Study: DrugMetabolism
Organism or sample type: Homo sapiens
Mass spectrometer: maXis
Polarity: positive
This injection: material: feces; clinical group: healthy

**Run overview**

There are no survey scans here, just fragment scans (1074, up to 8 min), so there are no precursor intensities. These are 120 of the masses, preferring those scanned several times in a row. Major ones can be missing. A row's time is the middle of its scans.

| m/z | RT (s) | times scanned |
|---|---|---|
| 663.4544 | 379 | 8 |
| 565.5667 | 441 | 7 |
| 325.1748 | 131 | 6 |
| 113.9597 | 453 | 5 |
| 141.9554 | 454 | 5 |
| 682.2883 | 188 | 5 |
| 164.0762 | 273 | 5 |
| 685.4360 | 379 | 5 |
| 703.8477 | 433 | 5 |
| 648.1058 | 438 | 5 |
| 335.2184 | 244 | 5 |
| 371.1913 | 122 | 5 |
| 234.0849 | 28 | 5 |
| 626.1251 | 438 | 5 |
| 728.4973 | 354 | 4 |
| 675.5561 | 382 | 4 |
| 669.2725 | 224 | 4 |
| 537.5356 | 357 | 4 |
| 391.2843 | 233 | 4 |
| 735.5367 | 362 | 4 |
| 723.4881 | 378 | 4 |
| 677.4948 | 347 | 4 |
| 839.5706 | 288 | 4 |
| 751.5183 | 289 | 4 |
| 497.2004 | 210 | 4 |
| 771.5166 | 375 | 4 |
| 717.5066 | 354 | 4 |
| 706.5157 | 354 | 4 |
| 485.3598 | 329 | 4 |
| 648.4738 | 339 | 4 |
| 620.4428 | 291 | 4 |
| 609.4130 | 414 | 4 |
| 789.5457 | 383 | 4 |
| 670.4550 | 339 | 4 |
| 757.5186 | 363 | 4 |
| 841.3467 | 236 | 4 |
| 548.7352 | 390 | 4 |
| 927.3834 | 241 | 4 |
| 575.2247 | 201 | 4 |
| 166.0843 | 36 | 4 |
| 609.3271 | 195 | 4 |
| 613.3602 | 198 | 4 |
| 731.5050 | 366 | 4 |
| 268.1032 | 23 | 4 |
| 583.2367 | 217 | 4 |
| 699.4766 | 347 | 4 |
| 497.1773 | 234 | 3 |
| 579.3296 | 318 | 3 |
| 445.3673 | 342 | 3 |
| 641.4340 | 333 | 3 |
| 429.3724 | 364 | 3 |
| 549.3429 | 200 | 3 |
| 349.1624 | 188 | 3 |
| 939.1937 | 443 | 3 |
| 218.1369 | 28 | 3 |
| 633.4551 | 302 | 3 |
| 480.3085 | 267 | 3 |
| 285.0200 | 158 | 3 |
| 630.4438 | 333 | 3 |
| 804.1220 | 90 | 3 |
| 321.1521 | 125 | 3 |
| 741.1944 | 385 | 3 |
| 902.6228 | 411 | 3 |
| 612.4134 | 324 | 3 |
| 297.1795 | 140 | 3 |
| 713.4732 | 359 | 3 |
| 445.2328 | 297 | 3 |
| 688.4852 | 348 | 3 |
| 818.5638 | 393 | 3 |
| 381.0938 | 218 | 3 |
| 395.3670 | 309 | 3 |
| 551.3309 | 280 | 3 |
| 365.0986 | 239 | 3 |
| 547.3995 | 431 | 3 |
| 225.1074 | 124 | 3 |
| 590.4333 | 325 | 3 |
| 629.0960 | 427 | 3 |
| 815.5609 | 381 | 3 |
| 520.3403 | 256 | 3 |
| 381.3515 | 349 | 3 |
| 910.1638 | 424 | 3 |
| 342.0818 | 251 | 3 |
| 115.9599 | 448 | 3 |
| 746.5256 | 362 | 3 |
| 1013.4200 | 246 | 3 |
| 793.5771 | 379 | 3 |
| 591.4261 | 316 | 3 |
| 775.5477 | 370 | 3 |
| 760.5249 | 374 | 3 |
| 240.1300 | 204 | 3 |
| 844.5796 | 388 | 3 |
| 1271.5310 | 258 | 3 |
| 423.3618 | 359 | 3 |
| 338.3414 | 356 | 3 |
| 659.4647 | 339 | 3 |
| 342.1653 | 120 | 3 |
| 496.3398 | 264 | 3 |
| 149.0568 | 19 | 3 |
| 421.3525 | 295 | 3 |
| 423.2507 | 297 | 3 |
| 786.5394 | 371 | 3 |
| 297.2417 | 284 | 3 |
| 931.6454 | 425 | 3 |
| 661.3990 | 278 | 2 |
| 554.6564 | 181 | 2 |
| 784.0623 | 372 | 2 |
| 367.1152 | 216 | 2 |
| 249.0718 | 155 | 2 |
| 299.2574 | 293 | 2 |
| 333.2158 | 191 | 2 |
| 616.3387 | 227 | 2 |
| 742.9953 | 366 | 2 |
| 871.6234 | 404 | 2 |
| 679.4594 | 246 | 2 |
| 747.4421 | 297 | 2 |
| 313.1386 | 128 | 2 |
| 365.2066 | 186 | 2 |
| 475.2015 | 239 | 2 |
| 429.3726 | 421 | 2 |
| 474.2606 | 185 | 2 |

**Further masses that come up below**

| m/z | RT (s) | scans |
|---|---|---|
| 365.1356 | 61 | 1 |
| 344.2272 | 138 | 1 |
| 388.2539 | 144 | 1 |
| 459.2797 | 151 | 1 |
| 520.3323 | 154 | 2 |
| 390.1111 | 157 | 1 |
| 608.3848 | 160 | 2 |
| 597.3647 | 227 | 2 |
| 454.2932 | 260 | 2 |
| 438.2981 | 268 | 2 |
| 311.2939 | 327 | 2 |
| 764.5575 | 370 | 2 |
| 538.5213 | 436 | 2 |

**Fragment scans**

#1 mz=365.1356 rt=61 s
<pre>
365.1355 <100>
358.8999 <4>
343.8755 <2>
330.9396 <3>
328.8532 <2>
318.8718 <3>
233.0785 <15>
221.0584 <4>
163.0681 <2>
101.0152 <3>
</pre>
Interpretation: [M+Na]+ of C20H22O5; best candidate, uncertain: Di(propylene glycol) dibenzoate, CC(COCC(C)OC(=O)c1ccccc1)OC(=O)c1ccccc1. Another ion of the same compound would help confirm this. (p = 0.59)

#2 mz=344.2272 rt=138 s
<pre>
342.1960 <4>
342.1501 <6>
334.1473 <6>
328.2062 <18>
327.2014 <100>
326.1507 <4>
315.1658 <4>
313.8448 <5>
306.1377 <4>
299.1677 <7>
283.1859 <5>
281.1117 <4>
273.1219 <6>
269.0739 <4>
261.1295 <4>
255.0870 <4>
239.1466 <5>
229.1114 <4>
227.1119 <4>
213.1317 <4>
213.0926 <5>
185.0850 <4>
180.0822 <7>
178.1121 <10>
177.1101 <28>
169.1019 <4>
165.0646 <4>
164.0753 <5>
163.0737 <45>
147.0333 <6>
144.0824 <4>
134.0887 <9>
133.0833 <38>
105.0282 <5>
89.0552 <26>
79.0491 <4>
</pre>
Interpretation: [M+NH4]+ of C14H30O8; a weak lead is heptaethylene glycol, OCCOCCOCCOCCOCCOCCOCCO or something close to it. Another ion of the same compound would help confirm this. (p = 0.53).
Annotated peaks:
327.2014 C14H31O8+ (NH3 lost)
299.1677 C12H27O8+ (C2H7N lost)
239.1466 C10H23O6+
227.1119 C8H19O7+
177.1101 C8H17O4+
163.0737 C10H11O2+

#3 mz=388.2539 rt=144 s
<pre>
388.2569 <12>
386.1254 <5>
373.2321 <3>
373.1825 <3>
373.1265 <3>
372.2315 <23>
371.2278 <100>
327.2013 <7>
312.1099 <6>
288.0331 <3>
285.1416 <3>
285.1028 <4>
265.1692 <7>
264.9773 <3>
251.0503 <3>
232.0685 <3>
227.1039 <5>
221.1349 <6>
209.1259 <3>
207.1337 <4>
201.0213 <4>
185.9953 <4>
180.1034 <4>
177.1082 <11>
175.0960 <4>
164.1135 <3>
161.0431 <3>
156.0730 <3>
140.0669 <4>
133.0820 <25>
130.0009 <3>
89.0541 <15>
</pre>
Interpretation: [M+NH4]+ of C16H34O9, probably Octaethylene glycol, OCCOCCOCCOCCOCCOCCOCCOCCO. (p = 0.85). Likely class: Organooxygen compounds. This scan alone may not settle the call.
Annotated peaks:
388.2569 C16H38NO9+ (precursor)
371.2278 C16H35O9+ (NH3 lost)
327.2013 C14H31O8+ from *OCCOCCOCCOCCOCCOCCOCCO
175.0960 C8H15O4+
Structure candidates for C16H34O9 [M+NH4]+, most likely first:
Octaethylene glycol, OCCOCCOCCOCCOCCOCCOCCOCCO: 0.85
other: 0.15

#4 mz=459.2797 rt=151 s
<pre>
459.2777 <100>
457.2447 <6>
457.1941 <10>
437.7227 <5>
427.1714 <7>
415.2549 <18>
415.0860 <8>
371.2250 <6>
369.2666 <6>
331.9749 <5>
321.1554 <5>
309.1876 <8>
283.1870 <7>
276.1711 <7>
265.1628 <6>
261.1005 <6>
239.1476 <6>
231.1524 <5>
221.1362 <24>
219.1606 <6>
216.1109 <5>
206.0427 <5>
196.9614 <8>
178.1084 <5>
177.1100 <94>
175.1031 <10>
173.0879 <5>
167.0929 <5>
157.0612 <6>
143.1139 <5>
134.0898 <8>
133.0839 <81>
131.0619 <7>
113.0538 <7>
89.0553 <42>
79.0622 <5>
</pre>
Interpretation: [M+H]+ of C20H42O11, probably decaethylene glycol, OCCOCCOCCOCCOCCOCCOCCOCCOCCOCCO. (p = 0.82). Likely class: Organooxygen compounds.
Annotated peaks:
459.2777 C20H43O11+ (precursor)
415.2549 C18H39O10+ (C2H4O lost)
371.2250 C16H35O9+ from *OCCOCCOCCOCCOCCOCCOCCOCCO
309.1876 C14H29O7+ from *CCOCCOCCOCCOCCOCCOCCO
265.1628 C12H25O6+ from *CCOCCOCCOCCOCCOCCO
239.1476 C10H23O6+ from *OCCOCCOCCOCCOCCO
221.1362 C10H21O5+ from *CCOCCOCCOCCOCCO
177.1100 C8H17O4+ from *CCOCCOCCOCCO
133.0839 C6H13O3+ from *CCOCCOCCO
Structure candidates for C20H42O11 [M+H]+, most likely first:
decaethylene glycol, OCCOCCOCCOCCOCCOCCOCCOCCOCCOCCO: 0.82
other: 0.18

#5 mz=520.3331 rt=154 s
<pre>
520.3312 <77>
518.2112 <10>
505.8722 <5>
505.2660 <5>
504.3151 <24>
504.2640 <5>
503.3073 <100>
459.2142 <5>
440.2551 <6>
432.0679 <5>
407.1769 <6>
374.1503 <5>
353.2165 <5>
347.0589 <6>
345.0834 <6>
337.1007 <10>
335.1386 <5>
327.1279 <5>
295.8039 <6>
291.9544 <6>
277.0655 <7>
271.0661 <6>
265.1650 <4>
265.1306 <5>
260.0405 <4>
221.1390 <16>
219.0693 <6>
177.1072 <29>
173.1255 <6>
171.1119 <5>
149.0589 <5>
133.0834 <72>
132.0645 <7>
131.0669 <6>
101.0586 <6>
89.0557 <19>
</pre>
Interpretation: [M+NH4]+ of C22H46O12, probably undecaethylene glycol, OCCOCCOCCOCCOCCOCCOCCOCCOCCOCCOCCO.

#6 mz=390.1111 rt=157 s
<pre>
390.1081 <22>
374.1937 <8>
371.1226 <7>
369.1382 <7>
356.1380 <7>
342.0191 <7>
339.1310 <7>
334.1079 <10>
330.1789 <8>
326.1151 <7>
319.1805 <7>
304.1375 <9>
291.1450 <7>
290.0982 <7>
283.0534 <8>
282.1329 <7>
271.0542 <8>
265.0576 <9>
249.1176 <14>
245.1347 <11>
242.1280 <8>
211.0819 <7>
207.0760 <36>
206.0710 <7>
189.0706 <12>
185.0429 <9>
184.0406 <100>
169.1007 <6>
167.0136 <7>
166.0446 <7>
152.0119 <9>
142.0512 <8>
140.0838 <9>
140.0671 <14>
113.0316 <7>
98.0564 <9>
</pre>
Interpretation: Likely cefprozil, CC=CC1=C(C(=O)O)N2C(=O)C(NC(=O)C(N)c3ccc(O)cc3)C2SC1 or a close isomer (C18H19N3O5S, [M+H]+). (p = 0.77).
Annotated peaks:
390.1081 C18H20N3O5S+ (precursor)
334.1079 C17H20NO4S+ (CN2O lost)
290.0982 C15H16NO5+
283.0534 C15H11N2O2S+
271.0542 C14H11N2O2S+
265.0576 C15H9N2O3+
242.1280 C14H16N3O+
207.0760 C10H11N2O3+
206.0710 C13H8N3+
184.0406 C8H10NO2S+
169.1007 C13H13+
166.0446 C3H8N3O5+

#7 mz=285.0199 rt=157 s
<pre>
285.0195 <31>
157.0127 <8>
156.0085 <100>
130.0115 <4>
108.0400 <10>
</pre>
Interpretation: [M+H]+ of C10H9ClN4O2S, probably Sulfachloropyridazine, Nc1ccc(S(=O)(=O)Nc2ccc(Cl)nn2)cc1. (p = 0.90). Likely class: Benzene and substituted derivatives.
Structure candidates for C10H9ClN4O2S [M+H]+, most likely first:
Sulfachloropyridazine, Nc1ccc(S(=O)(=O)Nc2ccc(Cl)nn2)cc1: 0.90
Sulfaclozine, Nc1ccc(S(=O)(=O)Nc2cncc(Cl)n2)cc1: 0.04
other: 0.06

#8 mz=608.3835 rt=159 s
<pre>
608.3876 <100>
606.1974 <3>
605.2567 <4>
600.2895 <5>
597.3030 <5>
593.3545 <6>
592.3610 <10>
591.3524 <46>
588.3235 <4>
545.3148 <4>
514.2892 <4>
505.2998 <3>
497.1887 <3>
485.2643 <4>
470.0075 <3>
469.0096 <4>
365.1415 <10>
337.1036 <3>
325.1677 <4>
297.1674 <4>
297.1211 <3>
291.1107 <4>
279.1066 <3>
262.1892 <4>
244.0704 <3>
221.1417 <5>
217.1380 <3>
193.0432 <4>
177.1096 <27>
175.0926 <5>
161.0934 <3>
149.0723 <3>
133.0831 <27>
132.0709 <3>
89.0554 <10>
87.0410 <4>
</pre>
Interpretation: Best structure, with high confidence: HO-PEG13-OH, OCCOCCOCCOCCOCCOCCOCCOCCOCCOCCOCCOCCOCCO (C26H54O14, [M+NH4]+). This scan alone may not settle the call. (p = 0.93).
Annotated peaks:
608.3876 C26H58NO14+ (precursor)
591.3524 C26H55O14+ (NH3 lost)
545.3148 C24H49O13+ from *OCCOCCOCCOCCOCCOCCOCCOCCOCCOCCOCCOCCO
505.2998 C25H45O10+
297.1674 C16H25O5+
279.1066 C11H19O8+
177.1096 C8H17O4+ from *CCOCCOCCOCCO
Structure candidates for C26H54O14 [M+NH4]+, most likely first:
HO-PEG13-OH, OCCOCCOCCOCCOCCOCCOCCOCCOCCOCCOCCOCCOCCO: 0.93
other: 0.07

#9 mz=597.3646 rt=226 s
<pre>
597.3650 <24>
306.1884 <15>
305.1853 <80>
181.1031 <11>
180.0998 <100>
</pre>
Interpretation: [M+H]+ of C33H48N4O6, probably Stercobilinogen, CCC1C(=O)NC(Cc2[nH]c(Cc3[nH]c(CC4NC(=O)C(C)C4CC)c(C)c3CCC(=O)O)c(CCC(=O)O)c2C)C1C. (p = 0.72). Likely class: Tetrapyrroles and derivatives.
Annotated peaks:
597.3650 C33H49N4O6+ (precursor)
305.1853 C17H25N2O3+
Structure candidates for C33H48N4O6 [M+H]+, most likely first:
Stercobilinogen, CCC1C(=O)NC(Cc2[nH]c(Cc3[nH]c(CC4NC(=O)C(C)C4CC)c(C)c3CCC(=O)O)c(CCC(=O)O)c2C)C1C: 0.72
other: 0.28

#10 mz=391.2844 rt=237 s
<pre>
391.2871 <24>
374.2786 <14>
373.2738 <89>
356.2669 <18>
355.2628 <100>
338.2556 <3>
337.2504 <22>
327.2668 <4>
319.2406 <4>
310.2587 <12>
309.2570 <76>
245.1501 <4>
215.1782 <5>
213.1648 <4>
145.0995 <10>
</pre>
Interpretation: [M+H]+, C24H38O4, CC(CCC(=O)O)C1CCC2C3CCC4CC(O)CCC4(C)C3CC(=O)C12C, 12-Ketolithocholic acid [level 2]. Class: Steroids and steroid derivatives.
Annotated peaks:
391.2871 C24H39O4+ (precursor)
373.2738 C24H37O3+ (H2O lost)
355.2628 C24H35O2+ (2 H2O lost)
337.2504 C24H33O+ (3 H2O lost)
327.2668 C23H35O+ (CH2O2 + H2O lost)
319.2406 C24H31+
309.2570 C23H33+
245.1501 C16H21O2+
215.1782 C16H23+
213.1648 C16H21+
145.0995 C11H13+

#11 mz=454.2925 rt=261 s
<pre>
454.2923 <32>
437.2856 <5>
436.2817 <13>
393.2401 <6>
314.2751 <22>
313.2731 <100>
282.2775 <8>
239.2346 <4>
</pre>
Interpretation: LPE 16:0, C21H44NO7P, [M+H]+; lysophosphatidylethanolamine by its class-specific fragments. The spectrum gives chain length, not branching or attachment site.
Annotated peaks:
454.2923 C21H45NO7P+ (precursor)
436.2817 C21H43NO6P+ (H2O lost)
393.2401 C19H38O6P+ (C2H7NO lost)
313.2731 C19H37O3+
282.2775 C18H36NO+

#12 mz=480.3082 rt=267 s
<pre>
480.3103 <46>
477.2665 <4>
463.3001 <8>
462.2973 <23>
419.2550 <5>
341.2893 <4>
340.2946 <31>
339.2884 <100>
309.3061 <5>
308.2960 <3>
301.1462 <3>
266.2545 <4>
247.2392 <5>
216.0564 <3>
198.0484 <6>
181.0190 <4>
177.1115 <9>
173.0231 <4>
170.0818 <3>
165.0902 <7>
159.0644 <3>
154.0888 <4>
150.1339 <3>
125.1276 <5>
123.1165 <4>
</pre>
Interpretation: Lipid: LPE 18:1 (C23H46NO7P, [M+H]+).
Annotated peaks:
480.3103 C23H47NO7P+ (precursor)
462.2973 C23H45NO6P+ (H2O lost)
419.2550 C21H40O6P+ (C2H7NO lost)
339.2884 C21H39O3+
247.2392 C18H31+
177.1115 C8H17O4+
165.0902 C10H13O2+

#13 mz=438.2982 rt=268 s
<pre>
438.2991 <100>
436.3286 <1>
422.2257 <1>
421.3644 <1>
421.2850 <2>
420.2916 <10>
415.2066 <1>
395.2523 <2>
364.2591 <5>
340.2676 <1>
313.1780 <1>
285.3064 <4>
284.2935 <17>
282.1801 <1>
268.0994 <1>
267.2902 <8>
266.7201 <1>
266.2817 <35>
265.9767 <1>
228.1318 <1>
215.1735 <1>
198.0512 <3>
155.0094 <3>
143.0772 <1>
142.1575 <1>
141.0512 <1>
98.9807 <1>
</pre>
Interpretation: [M+H]+ of C21H44NO6P. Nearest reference: LPE O-16:1; the fit is partial. Belongs to ether lysophosphatidylethanolamine.
Annotated peaks:
438.2991 C21H45NO6P+ (precursor)
364.2591 C18H39NO4P+ (C3H6O2 lost)
284.2935 C18H38NO+
266.2817 C18H36N+
198.0512 C5H13NO5P+
155.0094 C3H8O5P+

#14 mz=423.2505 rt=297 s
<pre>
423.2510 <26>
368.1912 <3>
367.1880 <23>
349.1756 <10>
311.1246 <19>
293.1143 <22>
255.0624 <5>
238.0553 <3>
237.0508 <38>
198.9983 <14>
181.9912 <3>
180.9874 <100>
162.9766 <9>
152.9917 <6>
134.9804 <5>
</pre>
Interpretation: [M+H]+ of C20H39O7P, probably dibutyl 2-dibutoxyphosphorylbutanedioate, CCCCOC(=O)CC(C(=O)OCCCC)P(=O)(OCCCC)OCCCC. (p = 0.76).
Annotated peaks:
423.2510 C20H40O7P+ (precursor)
367.1880 C16H32O7P+ (C4H8 lost)
349.1756 C16H30O6P+ (C4H10O lost)
311.1246 C12H24O7P+
293.1143 C12H22O6P+
255.0624 C8H16O7P+
237.0508 C8H14O6P+
198.9983 C4H8O7P+
180.9874 C4H6O6P+
162.9766 C4H4O5P+
Structure candidates for C20H39O7P [M+H]+, most likely first:
dibutyl 2-dibutoxyphosphorylbutanedioate, CCCCOC(=O)CC(C(=O)OCCCC)P(=O)(OCCCC)OCCCC: 0.76
other: 0.24

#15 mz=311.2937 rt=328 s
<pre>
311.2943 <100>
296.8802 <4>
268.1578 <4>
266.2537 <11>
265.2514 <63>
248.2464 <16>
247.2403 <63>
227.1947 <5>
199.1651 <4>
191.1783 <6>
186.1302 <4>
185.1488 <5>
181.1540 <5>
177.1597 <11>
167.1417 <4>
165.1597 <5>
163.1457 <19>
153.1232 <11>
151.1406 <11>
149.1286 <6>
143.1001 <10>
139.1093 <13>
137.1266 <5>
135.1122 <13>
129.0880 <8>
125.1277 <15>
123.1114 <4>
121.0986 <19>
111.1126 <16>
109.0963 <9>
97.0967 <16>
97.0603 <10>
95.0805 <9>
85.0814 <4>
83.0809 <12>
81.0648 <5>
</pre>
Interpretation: Likely the lipid FA 18:1 ethyl ester (C20H38O2, [M+H]+).

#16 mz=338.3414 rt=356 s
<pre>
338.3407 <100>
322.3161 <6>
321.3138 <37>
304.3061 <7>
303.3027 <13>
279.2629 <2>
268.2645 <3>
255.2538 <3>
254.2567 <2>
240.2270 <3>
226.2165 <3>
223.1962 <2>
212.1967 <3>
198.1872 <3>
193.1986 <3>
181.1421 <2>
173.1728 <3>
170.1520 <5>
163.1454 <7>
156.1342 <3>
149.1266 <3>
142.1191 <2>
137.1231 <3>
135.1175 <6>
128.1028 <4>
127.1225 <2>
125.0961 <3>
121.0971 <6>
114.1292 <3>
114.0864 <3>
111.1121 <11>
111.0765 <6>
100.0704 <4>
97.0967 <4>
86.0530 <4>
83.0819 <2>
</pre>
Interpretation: Likely the lipid FA 22:1 amide (C22H43NO, [M+H]+). (p = 0.74).
Annotated peaks:
338.3407 C22H44NO+ (precursor)
321.3138 C22H41O+ (NH3 lost)
303.3027 C22H39+ (H2O + NH3 lost)
268.2645 C17H34NO+ (C5H10 lost)
226.2165 C14H28NO+
170.1520 C10H20NO+
135.1175 C10H15+
125.0961 C8H13O+

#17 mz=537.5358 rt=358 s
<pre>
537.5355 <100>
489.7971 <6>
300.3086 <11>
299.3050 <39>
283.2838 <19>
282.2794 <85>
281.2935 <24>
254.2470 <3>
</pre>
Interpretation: [M+H]+ of C34H68N2O2; a weak lead is N-[2-(hexadecanoylamino)ethyl]hexadecanamide, CCCCCCCCCCCCCCCC(=O)NCCNC(=O)CCCCCCCCCCCCCCC or something close to it. (p = 0.65). Likely class: Fatty Acyls.
Annotated peaks:
537.5355 C34H69N2O2+ (precursor)
299.3050 C18H39N2O+
282.2794 C18H36NO+
281.2935 C18H37N2+

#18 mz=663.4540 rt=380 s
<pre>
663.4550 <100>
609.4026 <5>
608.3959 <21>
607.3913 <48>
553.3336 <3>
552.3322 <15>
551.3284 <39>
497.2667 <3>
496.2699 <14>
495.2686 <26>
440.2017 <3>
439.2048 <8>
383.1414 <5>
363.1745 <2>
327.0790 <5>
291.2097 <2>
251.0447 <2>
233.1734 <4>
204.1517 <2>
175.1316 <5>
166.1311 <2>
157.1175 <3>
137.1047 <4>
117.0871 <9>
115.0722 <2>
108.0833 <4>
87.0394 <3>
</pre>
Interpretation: C42H63O4P, seen as [M+H]+. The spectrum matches Tris(2,4-di-tert-butylphenyl)phosphate, O(c1ccc(C(C)(C)C)cc1C(C)(C)C)P(=O)(Oc1ccc(C(C)(C)C)cc1C(C)(C)C)Oc1ccc(C(C)(C)C)cc1C(C)(C)C (MSI level 2). Belongs to Organic acids and derivatives > Organic phosphoric acids and derivatives.
Annotated peaks:
663.4550 C42H64O4P+ (precursor)
609.4026 C38H58O4P+ (C4H6 lost)
607.3913 C38H56O4P+ (C4H8 lost)
551.3284 C34H48O4P+
495.2686 C30H40O4P+
439.2048 C26H32O4P+
383.1414 C22H24O4P+

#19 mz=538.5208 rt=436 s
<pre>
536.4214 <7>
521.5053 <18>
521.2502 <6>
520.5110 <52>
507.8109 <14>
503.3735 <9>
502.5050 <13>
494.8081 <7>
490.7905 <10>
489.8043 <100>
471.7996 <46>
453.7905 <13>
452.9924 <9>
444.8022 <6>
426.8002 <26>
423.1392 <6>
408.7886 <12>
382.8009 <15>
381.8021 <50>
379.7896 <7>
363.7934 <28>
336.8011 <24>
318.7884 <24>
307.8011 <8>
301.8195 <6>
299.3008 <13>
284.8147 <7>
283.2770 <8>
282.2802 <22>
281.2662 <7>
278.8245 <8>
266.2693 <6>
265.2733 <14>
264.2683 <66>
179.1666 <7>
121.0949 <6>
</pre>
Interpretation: The fragments point to ceramide: Cer 18:1;O2/16:0, C34H67NO3, [M+H]+.
Annotated peaks:
520.5110 C34H66NO2+ (H2O lost)
282.2802 C18H36NO+
264.2683 C18H34N+

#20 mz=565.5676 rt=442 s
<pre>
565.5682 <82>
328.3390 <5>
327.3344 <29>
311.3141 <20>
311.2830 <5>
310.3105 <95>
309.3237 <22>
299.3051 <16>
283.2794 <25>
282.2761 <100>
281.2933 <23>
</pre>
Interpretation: Likely N-[2-(hexadecanoylamino)ethyl]octadecanamide, CCCCCCCCCCCCCCCCCC(=O)NCCNC(=O)CCCCCCCCCCCCCCC or a close isomer (C36H72N2O2, [M+H]+). (p = 0.72).
Annotated peaks:
565.5682 C36H73N2O2+ (precursor)
327.3344 C20H43N2O+
310.3105 C20H40NO+
309.3237 C20H41N2+
299.3051 C18H39N2O+
282.2761 C18H36NO+
281.2933 C18H37N2+

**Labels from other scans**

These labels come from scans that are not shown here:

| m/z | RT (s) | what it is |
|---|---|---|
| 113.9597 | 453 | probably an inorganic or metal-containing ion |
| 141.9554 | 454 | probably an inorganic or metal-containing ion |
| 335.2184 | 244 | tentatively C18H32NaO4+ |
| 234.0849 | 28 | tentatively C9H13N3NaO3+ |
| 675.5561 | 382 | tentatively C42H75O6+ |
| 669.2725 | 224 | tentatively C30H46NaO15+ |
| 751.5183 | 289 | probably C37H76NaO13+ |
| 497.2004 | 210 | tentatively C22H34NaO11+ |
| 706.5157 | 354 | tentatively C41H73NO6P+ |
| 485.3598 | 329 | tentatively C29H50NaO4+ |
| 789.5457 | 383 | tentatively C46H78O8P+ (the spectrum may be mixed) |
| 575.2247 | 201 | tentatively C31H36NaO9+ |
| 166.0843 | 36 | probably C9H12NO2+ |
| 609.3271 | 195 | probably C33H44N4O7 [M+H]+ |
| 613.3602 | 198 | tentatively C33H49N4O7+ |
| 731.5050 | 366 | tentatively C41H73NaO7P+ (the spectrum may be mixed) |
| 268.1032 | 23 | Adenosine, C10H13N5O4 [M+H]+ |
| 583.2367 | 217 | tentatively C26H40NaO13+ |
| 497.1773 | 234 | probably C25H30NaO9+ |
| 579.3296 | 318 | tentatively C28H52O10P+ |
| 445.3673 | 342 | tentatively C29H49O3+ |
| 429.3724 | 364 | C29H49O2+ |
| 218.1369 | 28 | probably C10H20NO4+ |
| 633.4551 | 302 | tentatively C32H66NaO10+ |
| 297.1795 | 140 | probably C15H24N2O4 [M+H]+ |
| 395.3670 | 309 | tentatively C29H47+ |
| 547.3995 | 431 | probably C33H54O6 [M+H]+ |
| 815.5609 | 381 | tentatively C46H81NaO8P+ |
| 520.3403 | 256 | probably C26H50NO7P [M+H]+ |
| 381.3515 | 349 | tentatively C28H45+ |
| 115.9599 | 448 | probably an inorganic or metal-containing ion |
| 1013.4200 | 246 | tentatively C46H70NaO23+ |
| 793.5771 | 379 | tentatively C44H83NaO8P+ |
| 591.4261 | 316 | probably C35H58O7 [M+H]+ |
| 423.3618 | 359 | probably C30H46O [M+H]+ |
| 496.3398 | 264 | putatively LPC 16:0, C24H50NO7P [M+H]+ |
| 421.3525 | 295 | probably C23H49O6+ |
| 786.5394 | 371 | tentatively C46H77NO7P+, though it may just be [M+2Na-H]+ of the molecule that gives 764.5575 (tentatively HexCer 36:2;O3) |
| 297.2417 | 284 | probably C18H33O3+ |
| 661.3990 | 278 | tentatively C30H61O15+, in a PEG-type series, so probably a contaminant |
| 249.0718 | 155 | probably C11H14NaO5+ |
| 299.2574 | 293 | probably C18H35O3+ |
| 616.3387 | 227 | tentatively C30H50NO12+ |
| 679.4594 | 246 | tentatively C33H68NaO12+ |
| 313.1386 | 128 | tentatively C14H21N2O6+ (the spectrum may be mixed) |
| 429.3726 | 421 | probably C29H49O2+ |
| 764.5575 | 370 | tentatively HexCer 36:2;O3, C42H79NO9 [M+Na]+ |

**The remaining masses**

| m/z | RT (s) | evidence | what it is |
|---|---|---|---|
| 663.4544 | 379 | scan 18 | putatively Tris(2,4-di-tert-butylphenyl)phosphate, C42H63O4P [M+H]+, usually a lab contaminant |
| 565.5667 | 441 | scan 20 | likely N-[2-(hexadecanoylamino)ethyl]octadecanamide or an isomer, C36H72N2O2 [M+H]+, usually a lab contaminant |
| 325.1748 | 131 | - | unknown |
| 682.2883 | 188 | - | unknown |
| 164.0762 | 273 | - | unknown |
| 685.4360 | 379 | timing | probably [M+Na]+ of the molecule that gives 663.4544 (putatively Tris(2,4-di-tert-butylphenyl)phosphate), usually a lab contaminant |
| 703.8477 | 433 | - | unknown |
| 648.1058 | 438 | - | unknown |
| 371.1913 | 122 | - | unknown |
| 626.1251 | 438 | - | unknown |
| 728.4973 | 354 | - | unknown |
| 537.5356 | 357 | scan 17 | tentatively N-[2-(hexadecanoylamino)ethyl]hexadecanamide or an isomer, C34H68N2O2 [M+H]+, usually a lab contaminant |
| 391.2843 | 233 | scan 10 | putatively 12-Ketolithocholic acid, C24H38O4 [M+H]+ |
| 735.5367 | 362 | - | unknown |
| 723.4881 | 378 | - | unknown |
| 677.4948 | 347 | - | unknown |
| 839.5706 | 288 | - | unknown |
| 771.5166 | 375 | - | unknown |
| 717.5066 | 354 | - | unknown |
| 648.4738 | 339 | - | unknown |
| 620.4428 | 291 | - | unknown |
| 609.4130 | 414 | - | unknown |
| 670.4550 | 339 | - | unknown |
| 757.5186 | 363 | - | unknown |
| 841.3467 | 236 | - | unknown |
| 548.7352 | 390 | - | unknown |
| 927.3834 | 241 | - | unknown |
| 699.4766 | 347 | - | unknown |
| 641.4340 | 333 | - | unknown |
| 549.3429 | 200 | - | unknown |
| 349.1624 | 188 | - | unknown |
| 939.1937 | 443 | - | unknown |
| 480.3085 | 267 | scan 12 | LPE 18:1, C23H46NO7P [M+H]+ |
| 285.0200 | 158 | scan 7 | likely Sulfachloropyridazine, C10H9ClN4O2S [M+H]+, often an added standard |
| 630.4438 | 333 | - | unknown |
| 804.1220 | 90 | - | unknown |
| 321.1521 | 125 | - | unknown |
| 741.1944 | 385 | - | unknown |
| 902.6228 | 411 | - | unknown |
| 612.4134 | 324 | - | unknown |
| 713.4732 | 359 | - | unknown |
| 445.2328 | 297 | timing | probably [M+Na]+ of the molecule that gives 423.2507 (likely dibutyl 2-dibutoxyphosphorylbutanedioate), usually a lab contaminant |
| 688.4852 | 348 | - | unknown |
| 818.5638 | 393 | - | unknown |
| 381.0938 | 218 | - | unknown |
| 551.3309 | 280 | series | probably a PEG-type polymer or detergent, in a series 44.026 Da apart in neutral mass |
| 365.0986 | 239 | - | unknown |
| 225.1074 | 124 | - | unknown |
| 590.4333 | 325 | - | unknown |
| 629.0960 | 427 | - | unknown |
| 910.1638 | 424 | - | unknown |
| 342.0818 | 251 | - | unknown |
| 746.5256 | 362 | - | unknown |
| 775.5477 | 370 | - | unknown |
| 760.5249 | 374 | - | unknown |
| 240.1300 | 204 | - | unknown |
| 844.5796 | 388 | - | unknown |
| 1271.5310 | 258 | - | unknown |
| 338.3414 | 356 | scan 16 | likely FA 22:1 amide, C22H43NO [M+H]+, usually a lab contaminant |
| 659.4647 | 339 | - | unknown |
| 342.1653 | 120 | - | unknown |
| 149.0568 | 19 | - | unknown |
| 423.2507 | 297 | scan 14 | likely dibutyl 2-dibutoxyphosphorylbutanedioate, C20H39O7P [M+H]+, usually a lab contaminant |
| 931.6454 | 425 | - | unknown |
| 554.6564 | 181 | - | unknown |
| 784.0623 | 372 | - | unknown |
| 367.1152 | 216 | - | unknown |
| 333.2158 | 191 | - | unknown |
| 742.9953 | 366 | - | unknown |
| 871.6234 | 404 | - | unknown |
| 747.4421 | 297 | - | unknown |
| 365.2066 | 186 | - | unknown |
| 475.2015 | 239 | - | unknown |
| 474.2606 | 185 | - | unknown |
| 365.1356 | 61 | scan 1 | tentatively Di(propylene glycol) dibenzoate, C20H22O5 [M+Na]+, usually a lab contaminant |
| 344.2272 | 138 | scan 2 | tentatively heptaethylene glycol or an isomer, C14H30O8 [M+NH4]+, usually a lab contaminant |
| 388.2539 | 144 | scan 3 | likely Octaethylene glycol, C16H34O9 [M+NH4]+, usually a lab contaminant |
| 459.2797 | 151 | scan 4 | likely decaethylene glycol, C20H42O11 [M+H]+, usually a lab contaminant |
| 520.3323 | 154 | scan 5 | likely undecaethylene glycol, C22H46O12 [M+NH4]+, usually a lab contaminant |
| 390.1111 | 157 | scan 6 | likely cefprozil or an isomer, C18H19N3O5S [M+H]+ |
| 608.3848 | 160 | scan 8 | likely HO-PEG13-OH, C26H54O14 [M+NH4]+, usually a lab contaminant |
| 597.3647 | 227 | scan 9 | likely Stercobilinogen, C33H48N4O6 [M+H]+ |
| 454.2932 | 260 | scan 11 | LPE 16:0, C21H44NO7P [M+H]+ |
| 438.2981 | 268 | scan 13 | tentatively LPE O-16:1 or an isomer, C21H44NO6P [M+H]+ |
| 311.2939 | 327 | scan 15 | likely FA 18:1 ethyl ester, C20H38O2 [M+H]+ |
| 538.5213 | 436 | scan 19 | Cer 18:1;O2/16:0, C34H67NO3 [M+H]+ |

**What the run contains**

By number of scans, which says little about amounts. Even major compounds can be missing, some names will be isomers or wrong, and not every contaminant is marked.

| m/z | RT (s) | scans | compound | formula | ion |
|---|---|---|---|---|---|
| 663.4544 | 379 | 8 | putatively Tris(2,4-di-tert-butylphenyl)phosphate, usually a lab contaminant | C42H63O4P | [M+H]+ |
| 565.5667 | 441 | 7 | likely N-[2-(hexadecanoylamino)ethyl]octadecanamide or an isomer, usually a lab contaminant | C36H72N2O2 | [M+H]+ |
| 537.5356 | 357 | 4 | tentatively N-[2-(hexadecanoylamino)ethyl]hexadecanamide or an isomer, usually a lab contaminant | C34H68N2O2 | [M+H]+ |
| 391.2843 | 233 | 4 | putatively 12-Ketolithocholic acid | C24H38O4 | [M+H]+ |
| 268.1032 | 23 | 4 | Adenosine | C10H13N5O4 | [M+H]+ |
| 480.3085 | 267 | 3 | LPE 18:1 | C23H46NO7P | [M+H]+ |
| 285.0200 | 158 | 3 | likely Sulfachloropyridazine, often an added standard | C10H9ClN4O2S | [M+H]+ |
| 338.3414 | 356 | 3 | likely FA 22:1 amide, usually a lab contaminant | C22H43NO | [M+H]+ |
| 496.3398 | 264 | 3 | putatively LPC 16:0 | C24H50NO7P | [M+H]+ |
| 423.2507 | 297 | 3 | likely dibutyl 2-dibutoxyphosphorylbutanedioate, usually a lab contaminant | C20H39O7P | [M+H]+ |
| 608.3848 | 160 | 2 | likely HO-PEG13-OH, usually a lab contaminant | C26H54O14 | [M+NH4]+ |
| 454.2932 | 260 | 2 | LPE 16:0 | C21H44NO7P | [M+H]+ |
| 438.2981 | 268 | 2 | tentatively LPE O-16:1 or an isomer | C21H44NO6P | [M+H]+ |
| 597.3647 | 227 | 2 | likely Stercobilinogen | C33H48N4O6 | [M+H]+ |
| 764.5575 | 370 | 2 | tentatively HexCer 36:2;O3 | C42H79NO9 | [M+Na]+ |
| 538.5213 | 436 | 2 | Cer 18:1;O2/16:0 | C34H67NO3 | [M+H]+ |
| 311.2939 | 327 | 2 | likely FA 18:1 ethyl ester | C20H38O2 | [M+H]+ |
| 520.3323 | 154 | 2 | likely undecaethylene glycol, usually a lab contaminant | C22H46O12 | [M+NH4]+ |
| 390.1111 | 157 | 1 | likely cefprozil or an isomer | C18H19N3O5S | [M+H]+ |
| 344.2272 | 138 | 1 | tentatively heptaethylene glycol or an isomer, usually a lab contaminant | C14H30O8 | [M+NH4]+ |
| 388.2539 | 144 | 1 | likely Octaethylene glycol, usually a lab contaminant | C16H34O9 | [M+NH4]+ |
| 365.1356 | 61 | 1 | tentatively Di(propylene glycol) dibenzoate, usually a lab contaminant | C20H22O5 | [M+Na]+ |
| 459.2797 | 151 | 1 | likely decaethylene glycol, usually a lab contaminant | C20H42O11 | [M+H]+ |